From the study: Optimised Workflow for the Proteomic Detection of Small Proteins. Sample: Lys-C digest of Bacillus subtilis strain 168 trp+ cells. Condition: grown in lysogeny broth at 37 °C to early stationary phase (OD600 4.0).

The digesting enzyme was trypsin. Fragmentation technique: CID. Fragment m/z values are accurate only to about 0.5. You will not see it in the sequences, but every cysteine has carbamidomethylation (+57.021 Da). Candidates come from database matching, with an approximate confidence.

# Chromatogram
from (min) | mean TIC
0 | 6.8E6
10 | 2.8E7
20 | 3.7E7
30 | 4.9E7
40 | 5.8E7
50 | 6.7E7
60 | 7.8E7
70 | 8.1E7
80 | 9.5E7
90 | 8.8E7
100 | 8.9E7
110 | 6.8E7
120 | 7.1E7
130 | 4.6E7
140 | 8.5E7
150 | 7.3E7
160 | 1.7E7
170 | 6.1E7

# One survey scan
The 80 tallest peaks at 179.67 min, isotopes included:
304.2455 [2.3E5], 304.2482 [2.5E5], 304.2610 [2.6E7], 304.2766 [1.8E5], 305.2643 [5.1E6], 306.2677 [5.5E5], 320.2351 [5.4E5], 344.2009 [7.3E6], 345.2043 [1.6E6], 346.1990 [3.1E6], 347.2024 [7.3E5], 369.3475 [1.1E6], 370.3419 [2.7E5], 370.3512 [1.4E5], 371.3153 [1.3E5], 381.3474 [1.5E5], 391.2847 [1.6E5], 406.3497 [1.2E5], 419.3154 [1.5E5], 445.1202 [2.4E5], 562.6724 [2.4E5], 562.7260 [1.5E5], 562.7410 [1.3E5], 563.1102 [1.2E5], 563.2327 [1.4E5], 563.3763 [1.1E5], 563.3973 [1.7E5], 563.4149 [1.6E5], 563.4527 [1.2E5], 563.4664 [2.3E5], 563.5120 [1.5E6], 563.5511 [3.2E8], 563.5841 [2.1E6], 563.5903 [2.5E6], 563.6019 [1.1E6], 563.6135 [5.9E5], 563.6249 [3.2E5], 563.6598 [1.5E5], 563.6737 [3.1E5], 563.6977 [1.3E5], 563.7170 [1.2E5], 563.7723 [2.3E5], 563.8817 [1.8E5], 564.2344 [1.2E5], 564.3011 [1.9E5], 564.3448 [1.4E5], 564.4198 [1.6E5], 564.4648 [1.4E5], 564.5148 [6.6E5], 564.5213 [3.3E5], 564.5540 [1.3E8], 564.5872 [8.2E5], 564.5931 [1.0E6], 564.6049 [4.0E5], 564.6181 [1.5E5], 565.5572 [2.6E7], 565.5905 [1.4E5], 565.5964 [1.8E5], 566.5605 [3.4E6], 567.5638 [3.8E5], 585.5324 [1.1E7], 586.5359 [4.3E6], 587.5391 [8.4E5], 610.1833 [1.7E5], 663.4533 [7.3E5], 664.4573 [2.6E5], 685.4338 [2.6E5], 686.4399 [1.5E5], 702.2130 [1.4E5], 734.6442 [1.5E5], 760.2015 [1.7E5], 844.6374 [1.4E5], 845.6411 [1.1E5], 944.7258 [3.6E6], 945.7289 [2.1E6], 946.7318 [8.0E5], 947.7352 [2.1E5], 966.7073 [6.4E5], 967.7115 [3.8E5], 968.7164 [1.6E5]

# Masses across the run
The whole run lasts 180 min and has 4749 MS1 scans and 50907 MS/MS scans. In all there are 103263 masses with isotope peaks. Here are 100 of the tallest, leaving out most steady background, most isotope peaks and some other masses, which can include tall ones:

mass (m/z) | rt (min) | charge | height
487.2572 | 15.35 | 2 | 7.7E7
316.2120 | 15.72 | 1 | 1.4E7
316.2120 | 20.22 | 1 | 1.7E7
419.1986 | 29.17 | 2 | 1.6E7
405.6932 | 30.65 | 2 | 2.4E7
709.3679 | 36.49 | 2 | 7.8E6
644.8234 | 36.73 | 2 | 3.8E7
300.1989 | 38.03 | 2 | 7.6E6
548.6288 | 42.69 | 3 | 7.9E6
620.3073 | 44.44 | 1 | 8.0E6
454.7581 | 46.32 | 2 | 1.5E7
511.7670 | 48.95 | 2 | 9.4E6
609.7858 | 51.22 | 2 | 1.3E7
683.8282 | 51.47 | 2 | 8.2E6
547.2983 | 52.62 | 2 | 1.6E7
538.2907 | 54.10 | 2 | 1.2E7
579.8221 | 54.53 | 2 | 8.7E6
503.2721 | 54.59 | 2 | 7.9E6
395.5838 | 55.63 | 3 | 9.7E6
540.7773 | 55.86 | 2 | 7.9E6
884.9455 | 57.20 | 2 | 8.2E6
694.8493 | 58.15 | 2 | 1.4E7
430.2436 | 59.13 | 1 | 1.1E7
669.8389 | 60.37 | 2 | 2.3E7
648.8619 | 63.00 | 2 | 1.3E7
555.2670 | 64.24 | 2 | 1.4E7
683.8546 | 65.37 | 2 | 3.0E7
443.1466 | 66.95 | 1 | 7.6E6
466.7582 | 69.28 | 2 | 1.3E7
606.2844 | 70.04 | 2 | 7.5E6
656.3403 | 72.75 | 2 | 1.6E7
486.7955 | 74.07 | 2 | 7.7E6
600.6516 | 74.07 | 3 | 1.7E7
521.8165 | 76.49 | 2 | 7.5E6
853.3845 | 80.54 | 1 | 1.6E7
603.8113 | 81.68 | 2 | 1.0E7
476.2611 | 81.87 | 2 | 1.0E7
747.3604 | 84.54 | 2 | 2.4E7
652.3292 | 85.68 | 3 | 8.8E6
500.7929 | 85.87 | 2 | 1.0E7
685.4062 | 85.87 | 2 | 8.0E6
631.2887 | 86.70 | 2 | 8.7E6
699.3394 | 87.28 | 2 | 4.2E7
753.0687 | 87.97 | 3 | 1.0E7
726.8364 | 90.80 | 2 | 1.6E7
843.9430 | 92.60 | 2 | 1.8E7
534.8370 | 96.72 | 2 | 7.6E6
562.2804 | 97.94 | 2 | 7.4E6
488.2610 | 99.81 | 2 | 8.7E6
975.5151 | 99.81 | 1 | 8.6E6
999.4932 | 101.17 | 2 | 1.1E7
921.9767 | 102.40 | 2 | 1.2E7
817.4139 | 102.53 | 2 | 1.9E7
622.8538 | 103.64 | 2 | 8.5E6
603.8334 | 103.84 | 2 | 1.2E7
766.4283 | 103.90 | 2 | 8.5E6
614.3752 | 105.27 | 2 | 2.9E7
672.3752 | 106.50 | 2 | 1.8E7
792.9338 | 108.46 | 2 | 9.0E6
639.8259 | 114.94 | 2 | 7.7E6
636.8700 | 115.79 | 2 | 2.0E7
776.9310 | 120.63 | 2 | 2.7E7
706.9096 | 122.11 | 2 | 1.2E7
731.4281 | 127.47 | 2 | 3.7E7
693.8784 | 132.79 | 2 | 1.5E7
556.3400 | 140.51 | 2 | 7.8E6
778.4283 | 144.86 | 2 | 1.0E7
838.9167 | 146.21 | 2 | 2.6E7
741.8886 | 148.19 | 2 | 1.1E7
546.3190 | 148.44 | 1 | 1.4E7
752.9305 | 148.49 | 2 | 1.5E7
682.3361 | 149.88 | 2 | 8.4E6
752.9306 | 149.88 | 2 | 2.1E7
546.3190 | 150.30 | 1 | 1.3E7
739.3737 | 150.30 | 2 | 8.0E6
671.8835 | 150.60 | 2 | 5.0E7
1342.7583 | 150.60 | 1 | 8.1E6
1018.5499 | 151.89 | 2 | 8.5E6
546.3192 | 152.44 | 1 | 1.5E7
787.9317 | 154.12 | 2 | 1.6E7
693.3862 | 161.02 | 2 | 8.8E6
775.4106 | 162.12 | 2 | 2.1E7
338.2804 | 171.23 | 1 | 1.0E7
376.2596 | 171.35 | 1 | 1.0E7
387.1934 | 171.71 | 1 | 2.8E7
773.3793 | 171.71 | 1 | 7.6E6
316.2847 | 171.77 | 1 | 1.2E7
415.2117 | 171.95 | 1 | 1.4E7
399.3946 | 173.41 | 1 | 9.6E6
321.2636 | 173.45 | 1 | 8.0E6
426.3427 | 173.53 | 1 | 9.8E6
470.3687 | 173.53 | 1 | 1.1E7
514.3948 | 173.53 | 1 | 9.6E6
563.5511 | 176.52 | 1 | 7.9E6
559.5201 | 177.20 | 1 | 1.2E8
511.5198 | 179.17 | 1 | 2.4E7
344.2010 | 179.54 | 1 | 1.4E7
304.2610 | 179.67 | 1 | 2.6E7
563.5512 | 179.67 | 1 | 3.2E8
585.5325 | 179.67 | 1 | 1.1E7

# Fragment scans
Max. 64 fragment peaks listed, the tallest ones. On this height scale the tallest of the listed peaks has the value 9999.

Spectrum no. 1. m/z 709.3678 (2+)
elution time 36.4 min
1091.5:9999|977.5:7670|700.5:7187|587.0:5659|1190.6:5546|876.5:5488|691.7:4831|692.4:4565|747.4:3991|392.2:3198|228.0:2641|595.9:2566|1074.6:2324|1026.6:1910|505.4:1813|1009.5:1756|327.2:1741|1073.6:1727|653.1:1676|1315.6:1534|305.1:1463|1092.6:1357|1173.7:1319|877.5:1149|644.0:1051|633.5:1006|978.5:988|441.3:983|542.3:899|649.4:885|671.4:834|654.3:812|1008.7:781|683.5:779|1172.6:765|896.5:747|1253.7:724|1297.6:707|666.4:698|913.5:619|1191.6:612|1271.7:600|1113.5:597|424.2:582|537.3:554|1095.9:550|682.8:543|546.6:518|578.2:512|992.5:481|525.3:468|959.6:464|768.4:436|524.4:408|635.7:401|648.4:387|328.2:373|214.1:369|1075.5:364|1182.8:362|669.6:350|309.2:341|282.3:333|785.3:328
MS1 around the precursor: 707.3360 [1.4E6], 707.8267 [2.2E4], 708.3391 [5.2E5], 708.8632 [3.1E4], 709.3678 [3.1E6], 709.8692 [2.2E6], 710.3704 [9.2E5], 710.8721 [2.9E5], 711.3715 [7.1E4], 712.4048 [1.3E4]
Likeliest peptide: INVNTENQISSAK - high
Peaks accounted for: 305.1 is y3, 392.2 is y4, 505.4 is y5, 633.5 is y6, 747.4 is y7, 876.5 is y8, 977.5 is y9, 1091.5 is y10, 1190.6 is y11, 595.9 is y11^2, 653.1 is y12^2, 228.0 is b2, 327.2 is b3, 441.3 is b4, 542.3 is b5, 671.4 is b6, 785.3 is b7, 913.5 is b8, 1026.6 is b9, 1113.5 is b10, 1271.7 is b12, 959.6 is y9-H2O, 1073.6 is y10-H2O, 1074.6 is y10-NH3, 537.3 is y10-H2O^2, 1173.7 is y11-NH3, 587.0 is y11-H2O^2, 644.0 is y12-H2O^2, 309.2 is b3-H2O, 424.2 is b4-NH3, 524.4 is b5-H2O, 525.3 is b5-NH3, 654.3 is b6-NH3, 768.4 is b7-NH3, 896.5 is b8-NH3, 1009.5 is b9-NH3, 1253.7 is b12-H2O, 700.5 is precursor-H2O^2, 877.5 is y8 M+1, 978.5 is y9 M+1, 1075.5 is y10-NH3 M+1, 1092.6 is y10 M+1, 1191.6 is y11 M+1

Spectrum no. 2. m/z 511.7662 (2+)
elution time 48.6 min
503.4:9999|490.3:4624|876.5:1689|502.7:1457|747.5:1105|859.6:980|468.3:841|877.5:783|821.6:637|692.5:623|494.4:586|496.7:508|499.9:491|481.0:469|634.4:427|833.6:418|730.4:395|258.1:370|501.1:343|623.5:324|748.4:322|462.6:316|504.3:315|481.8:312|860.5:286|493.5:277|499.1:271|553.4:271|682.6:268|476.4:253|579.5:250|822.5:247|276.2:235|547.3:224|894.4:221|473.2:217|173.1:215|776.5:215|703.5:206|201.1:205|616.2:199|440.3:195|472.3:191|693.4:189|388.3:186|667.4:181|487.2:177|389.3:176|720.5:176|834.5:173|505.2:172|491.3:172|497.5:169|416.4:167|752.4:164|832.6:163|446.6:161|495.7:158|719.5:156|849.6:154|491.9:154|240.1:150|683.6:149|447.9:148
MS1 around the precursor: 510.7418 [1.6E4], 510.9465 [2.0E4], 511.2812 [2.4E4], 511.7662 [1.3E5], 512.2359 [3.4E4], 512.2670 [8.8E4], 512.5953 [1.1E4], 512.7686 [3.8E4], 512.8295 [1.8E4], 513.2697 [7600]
Likeliest peptide: (carb)-AREFSLEK - medium
Peaks accounted for: 276.2 is y2, 476.4 is y4, 623.5 is y5, 547.3 is b4, 634.4 is b5, 747.5 is b6, 876.5 is b7, 258.1 is y2-H2O, 730.4 is b6-NH3, 859.6 is b7-NH3, 502.7 is precursor-H2O^2, 748.4 is b6 M+1, 860.5 is b7-NH3 M+1, 877.5 is b7 M+1

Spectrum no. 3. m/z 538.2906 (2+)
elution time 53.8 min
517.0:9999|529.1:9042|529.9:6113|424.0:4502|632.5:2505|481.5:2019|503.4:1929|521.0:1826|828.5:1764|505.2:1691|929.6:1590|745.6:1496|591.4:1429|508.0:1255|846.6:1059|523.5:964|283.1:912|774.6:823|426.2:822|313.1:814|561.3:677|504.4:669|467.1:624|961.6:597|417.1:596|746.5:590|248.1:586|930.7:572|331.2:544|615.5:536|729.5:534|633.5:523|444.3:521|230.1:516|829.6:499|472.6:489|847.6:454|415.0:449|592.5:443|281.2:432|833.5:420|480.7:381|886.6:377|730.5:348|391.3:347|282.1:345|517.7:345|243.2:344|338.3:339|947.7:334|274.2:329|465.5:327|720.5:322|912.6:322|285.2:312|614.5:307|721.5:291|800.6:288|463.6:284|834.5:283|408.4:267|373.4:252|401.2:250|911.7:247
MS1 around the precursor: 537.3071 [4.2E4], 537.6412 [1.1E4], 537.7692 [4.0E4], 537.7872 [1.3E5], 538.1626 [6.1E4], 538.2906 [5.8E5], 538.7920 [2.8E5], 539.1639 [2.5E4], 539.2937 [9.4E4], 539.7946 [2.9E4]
Likeliest peptide: (carb)-ADTLERVTK - fairly high
Peaks accounted for: 503.4 is y4, 632.5 is y5, 745.6 is y6, 846.6 is y7, 424.0 is y7^2, 961.6 is y8, 481.5 is y8^2, 230.1 is b2, 331.2 is b3, 444.3 is b4, 729.5 is b6, 828.5 is b7, 929.6 is b8, 614.5 is y5-H2O, 615.5 is y5-NH3, 313.1 is b3-H2O, 426.2 is b4-H2O, 912.6 is b8-NH3, 529.1 is precursor-H2O^2, 504.4 is y4 M+1, 633.5 is y5 M+1, 746.5 is y6 M+1, 847.6 is y7 M+1, 930.7 is b8 M+1

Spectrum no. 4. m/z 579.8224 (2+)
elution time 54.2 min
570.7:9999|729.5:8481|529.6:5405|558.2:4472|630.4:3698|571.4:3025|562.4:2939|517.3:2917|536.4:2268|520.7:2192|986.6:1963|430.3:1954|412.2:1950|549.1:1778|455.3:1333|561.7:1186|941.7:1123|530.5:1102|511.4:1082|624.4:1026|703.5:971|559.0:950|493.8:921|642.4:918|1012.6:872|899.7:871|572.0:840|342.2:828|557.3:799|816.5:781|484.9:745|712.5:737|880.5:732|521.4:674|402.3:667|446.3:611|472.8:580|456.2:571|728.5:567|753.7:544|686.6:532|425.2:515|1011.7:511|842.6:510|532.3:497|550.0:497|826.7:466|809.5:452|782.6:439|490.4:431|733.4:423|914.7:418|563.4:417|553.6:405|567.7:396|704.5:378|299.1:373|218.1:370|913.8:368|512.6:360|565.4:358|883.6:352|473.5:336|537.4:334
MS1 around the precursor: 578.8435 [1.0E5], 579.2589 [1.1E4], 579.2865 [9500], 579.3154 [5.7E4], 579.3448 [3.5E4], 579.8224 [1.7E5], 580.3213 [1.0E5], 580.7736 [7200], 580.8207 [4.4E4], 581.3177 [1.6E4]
Likeliest peptide: TASGIVLPDSAK - high
Peaks accounted for: 218.1 is y2, 517.3 is y5, 630.4 is y6, 729.5 is y7, 842.6 is y8, 899.7 is y9, 986.6 is y10, 493.8 is y10^2, 529.6 is y11^2, 430.3 is b5, 642.4 is b7, 941.7 is b10, 1012.6 is b11, 712.5 is y7-NH3, 299.1 is b4-H2O, 412.2 is b5-H2O, 511.4 is b6-H2O, 624.4 is b7-H2O, 570.7 is precursor-H2O^2

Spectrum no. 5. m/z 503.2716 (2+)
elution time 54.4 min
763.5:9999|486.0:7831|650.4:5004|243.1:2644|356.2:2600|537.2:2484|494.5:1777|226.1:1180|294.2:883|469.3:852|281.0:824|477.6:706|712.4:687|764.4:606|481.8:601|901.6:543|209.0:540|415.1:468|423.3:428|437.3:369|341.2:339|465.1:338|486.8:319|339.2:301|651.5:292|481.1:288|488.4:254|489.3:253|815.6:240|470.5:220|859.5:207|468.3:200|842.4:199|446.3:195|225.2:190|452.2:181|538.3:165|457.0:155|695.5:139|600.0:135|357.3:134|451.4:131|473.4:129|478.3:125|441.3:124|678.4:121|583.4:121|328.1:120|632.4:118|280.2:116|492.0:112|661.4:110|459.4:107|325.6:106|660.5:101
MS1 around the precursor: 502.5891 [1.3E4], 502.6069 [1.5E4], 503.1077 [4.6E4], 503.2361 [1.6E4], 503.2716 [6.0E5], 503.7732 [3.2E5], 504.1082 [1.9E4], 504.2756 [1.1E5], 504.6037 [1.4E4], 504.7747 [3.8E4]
Likeliest peptide: NQLINEFK - high
Peaks accounted for: 294.2 is y2, 423.3 is y3, 537.2 is y4, 650.4 is y5, 763.5 is y6, 243.1 is b2, 356.2 is b3, 469.3 is b4, 712.4 is b6, 859.5 is b7, 437.3 is y7-H2O^2, 226.1 is b2-NH3, 339.2 is b3-NH3, 494.5 is precursor-H2O^2, 357.3 is b3 M+1, 470.5 is b4 M+1, 538.3 is y4 M+1, 651.5 is y5 M+1, 764.4 is y6 M+1

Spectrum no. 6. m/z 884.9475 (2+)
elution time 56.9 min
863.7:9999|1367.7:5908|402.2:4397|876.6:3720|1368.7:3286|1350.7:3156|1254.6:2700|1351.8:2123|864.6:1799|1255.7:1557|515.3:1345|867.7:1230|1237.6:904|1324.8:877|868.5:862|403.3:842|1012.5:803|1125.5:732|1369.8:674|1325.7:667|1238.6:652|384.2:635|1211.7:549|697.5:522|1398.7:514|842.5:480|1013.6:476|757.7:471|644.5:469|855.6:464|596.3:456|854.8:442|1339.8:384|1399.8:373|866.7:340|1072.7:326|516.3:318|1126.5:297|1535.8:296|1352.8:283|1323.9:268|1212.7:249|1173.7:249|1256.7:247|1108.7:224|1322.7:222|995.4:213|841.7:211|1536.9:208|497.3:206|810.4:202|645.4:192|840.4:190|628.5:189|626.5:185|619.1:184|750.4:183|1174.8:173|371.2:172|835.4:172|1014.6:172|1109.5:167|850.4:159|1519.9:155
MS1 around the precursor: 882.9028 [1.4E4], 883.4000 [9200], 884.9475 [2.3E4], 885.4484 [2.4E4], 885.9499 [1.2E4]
Likeliest peptide: (carb)-GRNPQTGEEIEIPASK - medium
Peaks accounted for: 402.2 is y4, 515.3 is y5, 644.5 is y6, 1072.7 is y10, 1173.7 is y11, 1398.7 is y13, 371.2 is b3, 596.3 is b5, 697.5 is b6, 1012.5 is b9, 1125.5 is b10, 1254.6 is b11, 1367.7 is b12, 1535.8 is b14, 384.2 is y4-H2O, 497.3 is y5-H2O, 995.4 is b9-NH3, 1237.6 is b11-NH3, 1350.7 is b12-NH3, 1339.8 is a12, 403.3 is y4 M+1, 516.3 is y5 M+1, 645.4 is y6 M+1, 1013.6 is b9 M+1, 1126.5 is b10 M+1, 1174.8 is y11 M+1, 1238.6 is b11-NH3 M+1, 1255.7 is b11 M+1, 1351.8 is b12-NH3 M+1, 1368.7 is b12 M+1, 1399.8 is y13 M+1, 1536.9 is b14 M+1

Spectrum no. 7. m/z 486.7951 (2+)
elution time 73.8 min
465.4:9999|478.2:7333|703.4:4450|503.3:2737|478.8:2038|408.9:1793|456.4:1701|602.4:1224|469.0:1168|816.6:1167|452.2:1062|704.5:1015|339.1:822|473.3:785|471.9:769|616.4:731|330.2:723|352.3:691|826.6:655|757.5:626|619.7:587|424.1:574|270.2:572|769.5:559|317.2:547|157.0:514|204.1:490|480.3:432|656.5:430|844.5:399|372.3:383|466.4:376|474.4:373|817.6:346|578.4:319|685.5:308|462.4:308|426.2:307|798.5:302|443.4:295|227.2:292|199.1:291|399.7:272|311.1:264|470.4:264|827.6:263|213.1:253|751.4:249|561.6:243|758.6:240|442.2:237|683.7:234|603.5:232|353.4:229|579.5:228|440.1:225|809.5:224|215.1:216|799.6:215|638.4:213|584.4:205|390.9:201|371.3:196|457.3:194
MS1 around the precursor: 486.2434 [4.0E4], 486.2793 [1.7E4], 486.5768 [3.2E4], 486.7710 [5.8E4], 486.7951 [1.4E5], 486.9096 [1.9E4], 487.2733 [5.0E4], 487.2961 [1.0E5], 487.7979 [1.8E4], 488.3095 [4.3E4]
Likeliest peptide: (carb)-LLTERLGK - fairly high
Peaks accounted for: 204.1 is y2, 317.2 is y3, 473.3 is y4, 602.4 is y5, 703.4 is y6, 816.6 is y7, 408.9 is y7^2, 157.0 is b1, 270.2 is b2, 371.3 is b3, 656.5 is b5, 769.5 is b6, 826.6 is b7, 584.4 is y5-H2O, 638.4 is b5-H2O, 751.4 is b6-H2O, 809.5 is b7-NH3, 478.2 is precursor-H2O^2, 603.5 is y5 M+1, 704.5 is y6 M+1, 817.6 is y7 M+1, 827.6 is b7 M+1

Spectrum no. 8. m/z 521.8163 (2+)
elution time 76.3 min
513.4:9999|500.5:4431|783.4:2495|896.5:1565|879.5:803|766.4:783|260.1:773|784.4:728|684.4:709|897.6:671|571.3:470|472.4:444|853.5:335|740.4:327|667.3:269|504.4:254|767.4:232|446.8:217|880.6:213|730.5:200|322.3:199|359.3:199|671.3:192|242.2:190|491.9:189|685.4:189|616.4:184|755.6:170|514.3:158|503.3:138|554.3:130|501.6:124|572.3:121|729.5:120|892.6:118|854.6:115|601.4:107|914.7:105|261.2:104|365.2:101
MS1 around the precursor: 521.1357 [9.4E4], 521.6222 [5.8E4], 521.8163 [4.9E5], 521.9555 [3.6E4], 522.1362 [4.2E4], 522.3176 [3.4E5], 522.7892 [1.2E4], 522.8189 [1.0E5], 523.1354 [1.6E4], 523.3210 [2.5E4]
Likeliest peptide: (carb)-LREELVLK - fairly high
Peaks accounted for: 260.1 is y2, 472.4 is y4, 571.3 is b4, 684.4 is b5, 783.4 is b6, 896.5 is b7, 667.3 is b5-NH3, 766.4 is b6-NH3, 879.5 is b7-NH3, 572.3 is b4 M+1, 685.4 is b5 M+1, 767.4 is b6-NH3 M+1, 784.4 is b6 M+1, 880.6 is b7-NH3 M+1, 897.6 is b7 M+1

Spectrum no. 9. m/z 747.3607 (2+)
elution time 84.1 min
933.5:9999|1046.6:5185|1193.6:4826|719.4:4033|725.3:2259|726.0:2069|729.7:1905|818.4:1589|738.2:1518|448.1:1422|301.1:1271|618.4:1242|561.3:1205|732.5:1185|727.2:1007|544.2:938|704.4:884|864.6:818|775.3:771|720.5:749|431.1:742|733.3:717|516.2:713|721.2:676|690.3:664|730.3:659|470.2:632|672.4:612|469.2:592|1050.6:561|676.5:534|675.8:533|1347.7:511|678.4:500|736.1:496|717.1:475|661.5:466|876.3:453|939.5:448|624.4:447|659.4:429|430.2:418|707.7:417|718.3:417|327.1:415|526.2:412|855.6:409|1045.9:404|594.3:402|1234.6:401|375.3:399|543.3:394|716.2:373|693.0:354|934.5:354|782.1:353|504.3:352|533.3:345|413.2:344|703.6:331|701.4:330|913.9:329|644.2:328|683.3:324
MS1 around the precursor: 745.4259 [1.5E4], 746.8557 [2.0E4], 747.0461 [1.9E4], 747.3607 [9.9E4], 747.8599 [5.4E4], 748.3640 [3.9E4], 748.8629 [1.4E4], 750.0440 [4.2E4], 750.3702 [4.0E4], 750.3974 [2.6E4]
Likeliest peptide: NGEFIDVTNEDLK - high
Peaks accounted for: 375.3 is y3, 504.3 is y4, 618.4 is y5, 719.4 is y6, 818.4 is y7, 933.5 is y8, 1046.6 is y9, 1193.6 is y10, 301.1 is b3, 448.1 is b4, 561.3 is b5, 775.3 is b7, 876.3 is b8, 1234.6 is b11, 1347.7 is b12, 701.4 is y6-H2O, 430.2 is b4-H2O, 431.1 is b4-NH3, 543.3 is b5-H2O, 544.2 is b5-NH3, 533.3 is a5, 738.2 is precursor-H2O^2, 720.5 is y6 M+1, 934.5 is y8 M+1

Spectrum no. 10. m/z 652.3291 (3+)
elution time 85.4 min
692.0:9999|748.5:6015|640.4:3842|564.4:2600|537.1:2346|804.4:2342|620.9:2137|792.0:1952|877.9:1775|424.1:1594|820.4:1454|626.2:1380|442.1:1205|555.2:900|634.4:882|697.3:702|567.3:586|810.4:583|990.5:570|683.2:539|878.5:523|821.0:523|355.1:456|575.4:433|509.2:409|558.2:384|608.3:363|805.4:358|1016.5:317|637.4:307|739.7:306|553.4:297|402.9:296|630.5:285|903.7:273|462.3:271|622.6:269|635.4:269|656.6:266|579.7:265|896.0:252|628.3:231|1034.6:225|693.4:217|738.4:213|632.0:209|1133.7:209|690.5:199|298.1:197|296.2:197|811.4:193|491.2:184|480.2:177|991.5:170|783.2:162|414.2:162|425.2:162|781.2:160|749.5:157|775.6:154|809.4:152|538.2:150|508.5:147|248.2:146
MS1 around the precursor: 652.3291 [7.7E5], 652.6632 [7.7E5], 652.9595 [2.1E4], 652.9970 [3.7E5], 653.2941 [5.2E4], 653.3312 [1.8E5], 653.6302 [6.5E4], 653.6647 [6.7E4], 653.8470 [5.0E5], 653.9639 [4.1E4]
Likeliest peptide: EADGSIAALHSVNDLDVTK - high
Peaks accounted for: 462.3 is y4, 575.4 is y5, 804.4 is y7, 402.9 is y7^2, 990.5 is y9, 564.4 is y10^2, 620.9 is y11^2, 656.6 is y12^2, 692.0 is y13^2, 748.5 is y14^2, 792.0 is y15^2, 820.4 is y16^2, 877.9 is y17^2, 355.1 is b4-H2O, 442.1 is b5-H2O, 626.2 is b7-H2O, 697.3 is b8-H2O, 810.4 is b9-H2O, 1034.6 is b11-H2O, 555.2 is b6-H2O or y10-H2O^2, 805.4 is y7 M+1, 811.4 is b9-H2O M+1, 991.5 is y9 M+1

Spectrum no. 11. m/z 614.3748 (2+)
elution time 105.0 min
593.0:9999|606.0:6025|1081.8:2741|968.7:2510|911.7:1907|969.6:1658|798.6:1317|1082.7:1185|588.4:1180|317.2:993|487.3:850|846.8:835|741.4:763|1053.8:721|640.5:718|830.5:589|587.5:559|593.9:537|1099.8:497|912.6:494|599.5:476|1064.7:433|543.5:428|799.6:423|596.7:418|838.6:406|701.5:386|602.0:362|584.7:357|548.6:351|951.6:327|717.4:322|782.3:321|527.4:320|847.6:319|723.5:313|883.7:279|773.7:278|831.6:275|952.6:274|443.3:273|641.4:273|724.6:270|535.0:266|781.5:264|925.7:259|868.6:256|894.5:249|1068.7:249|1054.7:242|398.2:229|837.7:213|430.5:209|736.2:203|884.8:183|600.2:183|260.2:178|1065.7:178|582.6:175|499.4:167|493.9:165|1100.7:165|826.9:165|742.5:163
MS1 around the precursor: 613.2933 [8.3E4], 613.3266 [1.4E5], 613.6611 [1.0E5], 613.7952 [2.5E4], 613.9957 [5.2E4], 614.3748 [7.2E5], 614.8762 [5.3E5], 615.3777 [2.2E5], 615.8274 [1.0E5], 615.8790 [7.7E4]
Likeliest peptide: (carb)-VVREITGLGLK - fairly high
Peaks accounted for: 317.2 is y3, 430.5 is y4, 487.3 is y5, 588.4 is y6, 701.5 is y7, 830.5 is y8, 543.5 is y10^2, 527.4 is b4, 640.5 is b5, 741.4 is b6, 798.6 is b7, 911.7 is b8, 968.7 is b9, 1081.8 is b10, 1068.7 is y10-NH3, 723.5 is b6-H2O, 781.5 is b7-NH3, 894.5 is b8-NH3, 951.6 is b9-NH3, 1064.7 is b10-NH3, 1053.8 is a10, 641.4 is b5 M+1, 742.5 is b6 M+1, 799.6 is b7 M+1, 831.6 is y8 M+1, 912.6 is b8 M+1, 969.6 is b9 M+1, 1065.7 is b10-NH3 M+1, 1082.7 is b10 M+1

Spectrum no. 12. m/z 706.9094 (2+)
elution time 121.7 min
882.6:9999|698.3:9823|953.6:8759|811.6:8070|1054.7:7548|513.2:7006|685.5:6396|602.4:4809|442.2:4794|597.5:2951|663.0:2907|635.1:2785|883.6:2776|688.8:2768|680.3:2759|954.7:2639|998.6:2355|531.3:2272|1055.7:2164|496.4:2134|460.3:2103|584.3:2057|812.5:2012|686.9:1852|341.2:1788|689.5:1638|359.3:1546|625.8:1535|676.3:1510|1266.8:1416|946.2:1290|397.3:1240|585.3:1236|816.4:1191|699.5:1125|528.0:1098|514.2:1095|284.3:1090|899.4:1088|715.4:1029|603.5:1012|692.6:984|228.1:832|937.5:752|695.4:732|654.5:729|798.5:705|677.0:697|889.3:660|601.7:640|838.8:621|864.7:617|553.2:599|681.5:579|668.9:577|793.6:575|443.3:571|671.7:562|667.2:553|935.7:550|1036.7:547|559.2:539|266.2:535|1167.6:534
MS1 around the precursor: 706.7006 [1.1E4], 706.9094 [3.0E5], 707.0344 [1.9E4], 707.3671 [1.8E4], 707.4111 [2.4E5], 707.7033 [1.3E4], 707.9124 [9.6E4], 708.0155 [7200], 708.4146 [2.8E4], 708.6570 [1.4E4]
Likeliest peptide: (carb)-TTLTAAITTVLHK - fairly high
Peaks accounted for: 284.3 is y2, 397.3 is y3, 496.4 is y4, 597.5 is y5, 811.6 is y7, 882.6 is y8, 953.6 is y9, 1054.7 is y10, 528.0 is y10^2, 635.1 is y12^2, 359.3 is b3, 460.3 is b4, 531.3 is b5, 602.4 is b6, 715.4 is b7, 816.4 is b8, 1266.8 is b12, 266.2 is y2-H2O, 793.6 is y7-H2O, 864.7 is y8-H2O, 935.7 is y9-H2O, 1036.7 is y10-H2O, 228.1 is b2-H2O, 341.2 is b3-H2O, 584.3 is b6-H2O, 798.5 is b8-H2O, 899.4 is b9-H2O, 998.6 is b10-H2O, 442.2 is y8^2 or b4-H2O, 603.5 is b6 M+1, 812.5 is y7 M+1, 883.6 is y8 M+1, 954.7 is y9 M+1, 1055.7 is y10 M+1

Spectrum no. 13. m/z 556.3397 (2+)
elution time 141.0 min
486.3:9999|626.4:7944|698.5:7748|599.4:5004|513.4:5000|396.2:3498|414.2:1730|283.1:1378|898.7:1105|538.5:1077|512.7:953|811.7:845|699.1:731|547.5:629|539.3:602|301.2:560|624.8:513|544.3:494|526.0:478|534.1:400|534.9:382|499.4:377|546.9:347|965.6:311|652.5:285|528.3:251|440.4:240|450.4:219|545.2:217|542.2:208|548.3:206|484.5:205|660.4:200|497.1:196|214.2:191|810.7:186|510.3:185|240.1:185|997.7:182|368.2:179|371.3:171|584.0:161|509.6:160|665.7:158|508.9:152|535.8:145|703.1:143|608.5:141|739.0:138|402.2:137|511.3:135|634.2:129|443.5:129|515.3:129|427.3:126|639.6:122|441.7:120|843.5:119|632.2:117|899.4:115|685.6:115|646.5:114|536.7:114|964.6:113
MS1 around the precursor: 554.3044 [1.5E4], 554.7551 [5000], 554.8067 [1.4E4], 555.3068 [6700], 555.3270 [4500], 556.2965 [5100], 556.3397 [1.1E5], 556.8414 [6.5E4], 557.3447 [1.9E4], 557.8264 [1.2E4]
Likeliest peptide: (carb)-AVSLVLPELK - fairly high
Peaks accounted for: 486.3 is y4, 599.4 is y5, 698.5 is y6, 811.7 is y7, 898.7 is y8, 499.4 is y9^2, 301.2 is b3, 414.2 is b4, 513.4 is b5, 626.4 is b6, 965.6 is b9, 283.1 is b3-H2O, 396.2 is b4-H2O, 547.5 is precursor-H2O^2

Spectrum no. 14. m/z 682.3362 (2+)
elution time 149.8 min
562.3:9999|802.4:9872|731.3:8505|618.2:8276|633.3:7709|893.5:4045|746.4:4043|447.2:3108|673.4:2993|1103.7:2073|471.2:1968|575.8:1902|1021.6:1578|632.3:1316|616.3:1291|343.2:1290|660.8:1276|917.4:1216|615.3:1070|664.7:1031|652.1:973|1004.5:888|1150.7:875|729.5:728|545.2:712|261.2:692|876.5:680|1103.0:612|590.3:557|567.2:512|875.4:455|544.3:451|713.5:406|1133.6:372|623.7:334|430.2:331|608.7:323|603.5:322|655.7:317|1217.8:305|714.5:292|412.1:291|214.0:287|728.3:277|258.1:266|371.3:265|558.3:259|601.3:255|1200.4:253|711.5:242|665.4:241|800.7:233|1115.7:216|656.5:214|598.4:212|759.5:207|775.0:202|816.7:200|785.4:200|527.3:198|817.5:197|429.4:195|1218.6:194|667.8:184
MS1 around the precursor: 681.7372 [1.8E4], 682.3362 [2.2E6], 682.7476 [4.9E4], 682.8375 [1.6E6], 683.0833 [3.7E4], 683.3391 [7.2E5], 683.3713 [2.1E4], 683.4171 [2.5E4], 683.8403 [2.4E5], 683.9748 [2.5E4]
Likeliest peptide: (carb)-GIEQFLADWNK - fairly high
Peaks accounted for: 261.2 is y2, 447.2 is y3, 562.3 is y4, 633.3 is y5, 746.4 is y6, 893.5 is y7, 1021.6 is y8, 1150.7 is y9, 575.8 is y9^2, 632.3 is y10^2, 214.0 is b2, 343.2 is b3, 471.2 is b4, 618.2 is b5, 731.3 is b6, 802.4 is b7, 917.4 is b8, 1103.7 is b9, 430.2 is y3-NH3, 544.3 is y4-H2O, 545.2 is y4-NH3, 615.3 is y5-H2O, 616.3 is y5-NH3, 728.3 is y6-H2O, 729.5 is y6-NH3, 875.4 is y7-H2O, 876.5 is y7-NH3, 1004.5 is y8-NH3, 1133.6 is y9-NH3, 601.3 is b5-NH3, 713.5 is b6-H2O, 785.4 is b7-NH3, 590.3 is a5, 673.4 is precursor-H2O^2

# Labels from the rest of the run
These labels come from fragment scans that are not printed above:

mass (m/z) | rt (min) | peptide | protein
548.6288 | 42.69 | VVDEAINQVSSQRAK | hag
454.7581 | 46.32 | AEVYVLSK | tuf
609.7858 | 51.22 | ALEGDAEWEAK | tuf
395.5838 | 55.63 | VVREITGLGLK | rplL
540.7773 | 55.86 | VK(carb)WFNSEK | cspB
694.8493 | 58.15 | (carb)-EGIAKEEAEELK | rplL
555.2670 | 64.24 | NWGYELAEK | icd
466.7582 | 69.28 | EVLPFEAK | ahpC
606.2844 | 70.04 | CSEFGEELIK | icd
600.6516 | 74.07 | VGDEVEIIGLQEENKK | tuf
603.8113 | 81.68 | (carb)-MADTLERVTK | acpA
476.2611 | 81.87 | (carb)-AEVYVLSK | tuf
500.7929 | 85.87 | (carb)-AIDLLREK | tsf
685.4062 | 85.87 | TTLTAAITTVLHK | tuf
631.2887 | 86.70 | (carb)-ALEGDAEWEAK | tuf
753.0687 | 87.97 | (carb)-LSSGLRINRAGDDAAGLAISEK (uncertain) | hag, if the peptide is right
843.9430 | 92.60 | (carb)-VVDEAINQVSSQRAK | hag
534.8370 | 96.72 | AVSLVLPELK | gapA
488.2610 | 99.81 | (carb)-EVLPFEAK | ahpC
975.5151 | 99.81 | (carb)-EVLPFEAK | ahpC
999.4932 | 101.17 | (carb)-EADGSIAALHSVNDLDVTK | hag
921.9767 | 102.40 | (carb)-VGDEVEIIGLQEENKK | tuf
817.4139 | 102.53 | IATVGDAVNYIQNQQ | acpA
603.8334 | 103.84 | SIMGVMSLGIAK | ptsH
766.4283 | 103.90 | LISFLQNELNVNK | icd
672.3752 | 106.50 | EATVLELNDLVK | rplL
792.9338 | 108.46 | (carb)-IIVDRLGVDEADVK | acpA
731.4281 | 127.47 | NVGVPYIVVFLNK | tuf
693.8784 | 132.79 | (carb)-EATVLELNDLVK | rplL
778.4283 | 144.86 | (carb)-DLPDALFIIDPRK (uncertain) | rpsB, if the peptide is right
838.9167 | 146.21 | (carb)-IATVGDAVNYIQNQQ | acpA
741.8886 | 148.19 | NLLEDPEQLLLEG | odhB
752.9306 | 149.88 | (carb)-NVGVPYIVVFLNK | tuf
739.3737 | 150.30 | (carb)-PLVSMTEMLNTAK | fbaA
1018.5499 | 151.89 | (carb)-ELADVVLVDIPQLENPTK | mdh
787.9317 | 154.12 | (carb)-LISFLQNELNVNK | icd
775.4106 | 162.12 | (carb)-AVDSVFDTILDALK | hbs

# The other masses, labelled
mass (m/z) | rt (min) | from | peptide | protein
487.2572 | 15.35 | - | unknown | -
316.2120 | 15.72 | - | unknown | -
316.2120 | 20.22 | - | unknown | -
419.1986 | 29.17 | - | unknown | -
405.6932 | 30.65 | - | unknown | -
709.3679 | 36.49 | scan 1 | INVNTENQISSAK | fbaA
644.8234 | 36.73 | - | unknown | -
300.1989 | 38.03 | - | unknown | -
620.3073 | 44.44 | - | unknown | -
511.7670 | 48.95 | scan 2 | (carb)-AREFSLEK (uncertain) | fusA, if the peptide is right
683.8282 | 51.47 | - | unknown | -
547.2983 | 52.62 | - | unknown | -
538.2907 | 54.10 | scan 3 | (carb)-ADTLERVTK | acpA
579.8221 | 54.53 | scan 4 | TASGIVLPDSAK | groES
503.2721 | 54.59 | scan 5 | NQLINEFK | rpsO
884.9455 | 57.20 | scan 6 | (carb)-GRNPQTGEEIEIPASK (uncertain) | hbs, if the peptide is right
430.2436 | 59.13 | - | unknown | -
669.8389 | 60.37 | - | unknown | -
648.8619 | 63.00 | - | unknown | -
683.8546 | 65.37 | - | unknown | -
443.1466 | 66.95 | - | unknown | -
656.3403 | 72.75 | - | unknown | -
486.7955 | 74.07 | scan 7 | (carb)-LLTERLGK | eno
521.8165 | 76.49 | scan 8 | (carb)-LREELVLK | tig
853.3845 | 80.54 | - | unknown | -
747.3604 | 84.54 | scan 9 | NGEFIDVTNEDLK | ahpC
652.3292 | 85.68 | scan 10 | EADGSIAALHSVNDLDVTK | hag
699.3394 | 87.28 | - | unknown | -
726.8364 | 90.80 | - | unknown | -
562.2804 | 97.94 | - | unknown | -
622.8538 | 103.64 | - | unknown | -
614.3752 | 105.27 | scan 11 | (carb)-VVREITGLGLK | rplL
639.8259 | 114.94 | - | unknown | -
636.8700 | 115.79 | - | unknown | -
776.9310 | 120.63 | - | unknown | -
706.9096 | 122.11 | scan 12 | (carb)-TTLTAAITTVLHK | tuf
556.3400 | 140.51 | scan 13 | (carb)-AVSLVLPELK | gapA
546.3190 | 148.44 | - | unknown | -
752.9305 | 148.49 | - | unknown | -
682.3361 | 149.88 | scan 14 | (carb)-GIEQFLADWNK | tal
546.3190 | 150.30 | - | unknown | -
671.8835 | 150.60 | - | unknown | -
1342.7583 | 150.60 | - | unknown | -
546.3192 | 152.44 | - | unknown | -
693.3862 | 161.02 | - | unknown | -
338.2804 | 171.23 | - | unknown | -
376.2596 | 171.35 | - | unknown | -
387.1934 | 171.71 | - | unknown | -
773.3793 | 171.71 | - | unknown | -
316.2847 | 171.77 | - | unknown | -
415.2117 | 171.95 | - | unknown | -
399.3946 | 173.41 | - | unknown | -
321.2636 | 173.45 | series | likely an ethoxylated polymer, one of a series 44.026 Da apart in neutral mass | -
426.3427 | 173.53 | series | likely an ethoxylated polymer, one of a series 44.026 Da apart in neutral mass | -
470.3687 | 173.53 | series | likely an ethoxylated polymer, one of a series 44.026 Da apart in neutral mass | -
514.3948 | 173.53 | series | likely an ethoxylated polymer, one of a series 44.026 Da apart in neutral mass | -
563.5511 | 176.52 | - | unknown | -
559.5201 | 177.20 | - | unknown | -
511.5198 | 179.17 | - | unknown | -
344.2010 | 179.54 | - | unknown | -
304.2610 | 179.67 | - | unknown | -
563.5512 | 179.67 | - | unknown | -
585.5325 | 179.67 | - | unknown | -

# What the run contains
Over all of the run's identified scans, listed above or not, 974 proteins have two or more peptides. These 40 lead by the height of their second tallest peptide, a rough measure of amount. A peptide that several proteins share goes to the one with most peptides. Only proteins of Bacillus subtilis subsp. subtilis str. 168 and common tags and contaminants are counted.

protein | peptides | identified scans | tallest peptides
Large ribosomal subunit protein bL12 (rplL, P02394) | 15 | 47 | 2.9E7 1.8E7 1.4E7
Elongation factor Tu (tuf, P33166) | 21 | 163 | 3.7E7 1.7E7 1.5E7
Isocitrate dehydrogenase [NADP] (icd, P39126) | 28 | 69 | 1.6E7 1.4E7 7.5E6
Alkyl hydroperoxide reductase C (ahpC, P80239) | 16 | 66 | 2.4E7 1.3E7 6.8E6
Acyl carrier protein (acpA, P80643) | 5 | 25 | 2.6E7 1.2E7 1.0E7
Flagellin (hag, P02968) | 28 | 158 | 1.8E7 1.1E7 1.0E7
DNA-binding protein HU 1 (hbs, P08821) | 13 | 49 | 2.1E7 8.2E6 7.2E6
Cold shock protein CspB (cspB, P32081) | 5 | 73 | 1.3E7 7.9E6 9.2E5
Probable fructose-bisphosphate aldolase (fbaA, P13243) | 25 | 78 | 8.0E6 7.8E6 3.6E6
Elongation factor G (fusA, P80868) | 28 | 79 | 9.4E6 7.2E6 6.2E6
Trigger factor (tig, P80698) | 38 | 110 | 7.5E6 7.0E6 5.1E6
Malate dehydrogenase (mdh, P49814) | 10 | 90 | 8.5E6 7.0E6 6.1E6
Co-chaperonin GroES (groES, P28599) | 7 | 23 | 8.7E6 6.8E6 3.4E6
Superoxide dismutase [Mn] (sodA, P54375) | 9 | 29 | 7.0E6 6.6E6 2.7E6
Small ribosomal subunit protein uS2 (rpsB, P21464) | 27 | 49 | 1.0E7 6.2E6 4.3E6
Chaperonin GroEL (groEL, P28598) | 33 | 71 | 6.9E6 5.8E6 5.1E6
Thioredoxin (trxA, P14949) | 7 | 21 | 6.1E6 5.6E6 4.6E6
Transaldolase (tal, P19669) | 13 | 28 | 8.4E6 5.5E6 4.1E6
Glyceraldehyde-3-phosphate dehydrogenase 1 (gapA, P09124) | 26 | 92 | 7.8E6 5.2E6 3.7E6
Glyceraldehyde-3-phosphate dehydrogenase 2 (gapB, O34425) | 19 | 64 | 6.2E6 4.9E6 4.9E6
Small ribosomal subunit protein uS3 (rpsC, P21465) | 12 | 29 | 6.2E6 4.9E6 3.6E6
Phosphoglycerate kinase (pgk, P40924) | 38 | 104 | 4.5E6 4.5E6 4.0E6
Immunity protein WapI (wapI, Q07836) | 10 | 27 | 5.9E6 4.4E6 2.8E6
Cold shock protein CspD (cspD, P51777) | 4 | 73 | 7.1E6 4.3E6 2.8E5
Enolase (eno, P37869) | 20 | 66 | 7.7E6 4.1E6 3.5E6
Ornithine aminotransferase (rocD, P38021) | 16 | 40 | 4.6E6 4.0E6 1.9E6
Phosphoenolpyruvate carboxykinase (ATP) (pckA, P54418) | 29 | 84 | 5.1E6 3.8E6 3.6E6
Dihydrolipoyllysine-residue acetyltransferase component of pyruvate dehydrogenase complex (pdhC, P21883) | 26 | 65 | 4.7E6 3.8E6 2.8E6
Large ribosomal subunit protein uL1 (rplA, Q06797) | 25 | 58 | 3.6E6 3.5E6 3.4E6
Triosephosphate isomerase (tpiA, P27876) | 18 | 68 | 4.0E6 3.4E6 3.2E6
Pyruvate dehydrogenase E1 component subunit alpha (pdhA, P21881) | 17 | 41 | 3.7E6 3.4E6 2.0E6
Dihydrolipoyllysine-residue succinyltransferase component of 2-oxoglutarate dehydrogenase complex (odhB, P16263) | 25 | 67 | 1.1E7 3.2E6 2.1E6
(R,R)-butanediol dehydrogenase (bdhA, O34788) | 19 | 57 | 7.1E6 3.2E6 2.5E6
Large ribosomal subunit protein bL21 (rplU, P26908) | 8 | 18 | 4.2E6 3.1E6 5.1E5
Pyruvate dehydrogenase E1 component subunit beta (pdhB, P21882) | 13 | 40 | 3.3E6 3.0E6 1.7E6
ATP synthase subunit beta (atpD, P37809) | 7 | 20 | 4.5E6 3.0E6 4.8E5
Elongation factor Ts (tsf, P80700) | 25 | 80 | 1.0E7 2.9E6 2.6E6
Phosphocarrier protein HPr (ptsH, P08877) | 9 | 72 | 1.2E7 2.9E6 2.1E6
Phosphate acetyltransferase (pta, P39646) | 17 | 39 | 2.9E6 2.8E6 2.4E6
Succinate--CoA ligase [ADP-forming] subunit beta (sucC, P80886) | 29 | 76 | 3.2E6 2.7E6 2.6E6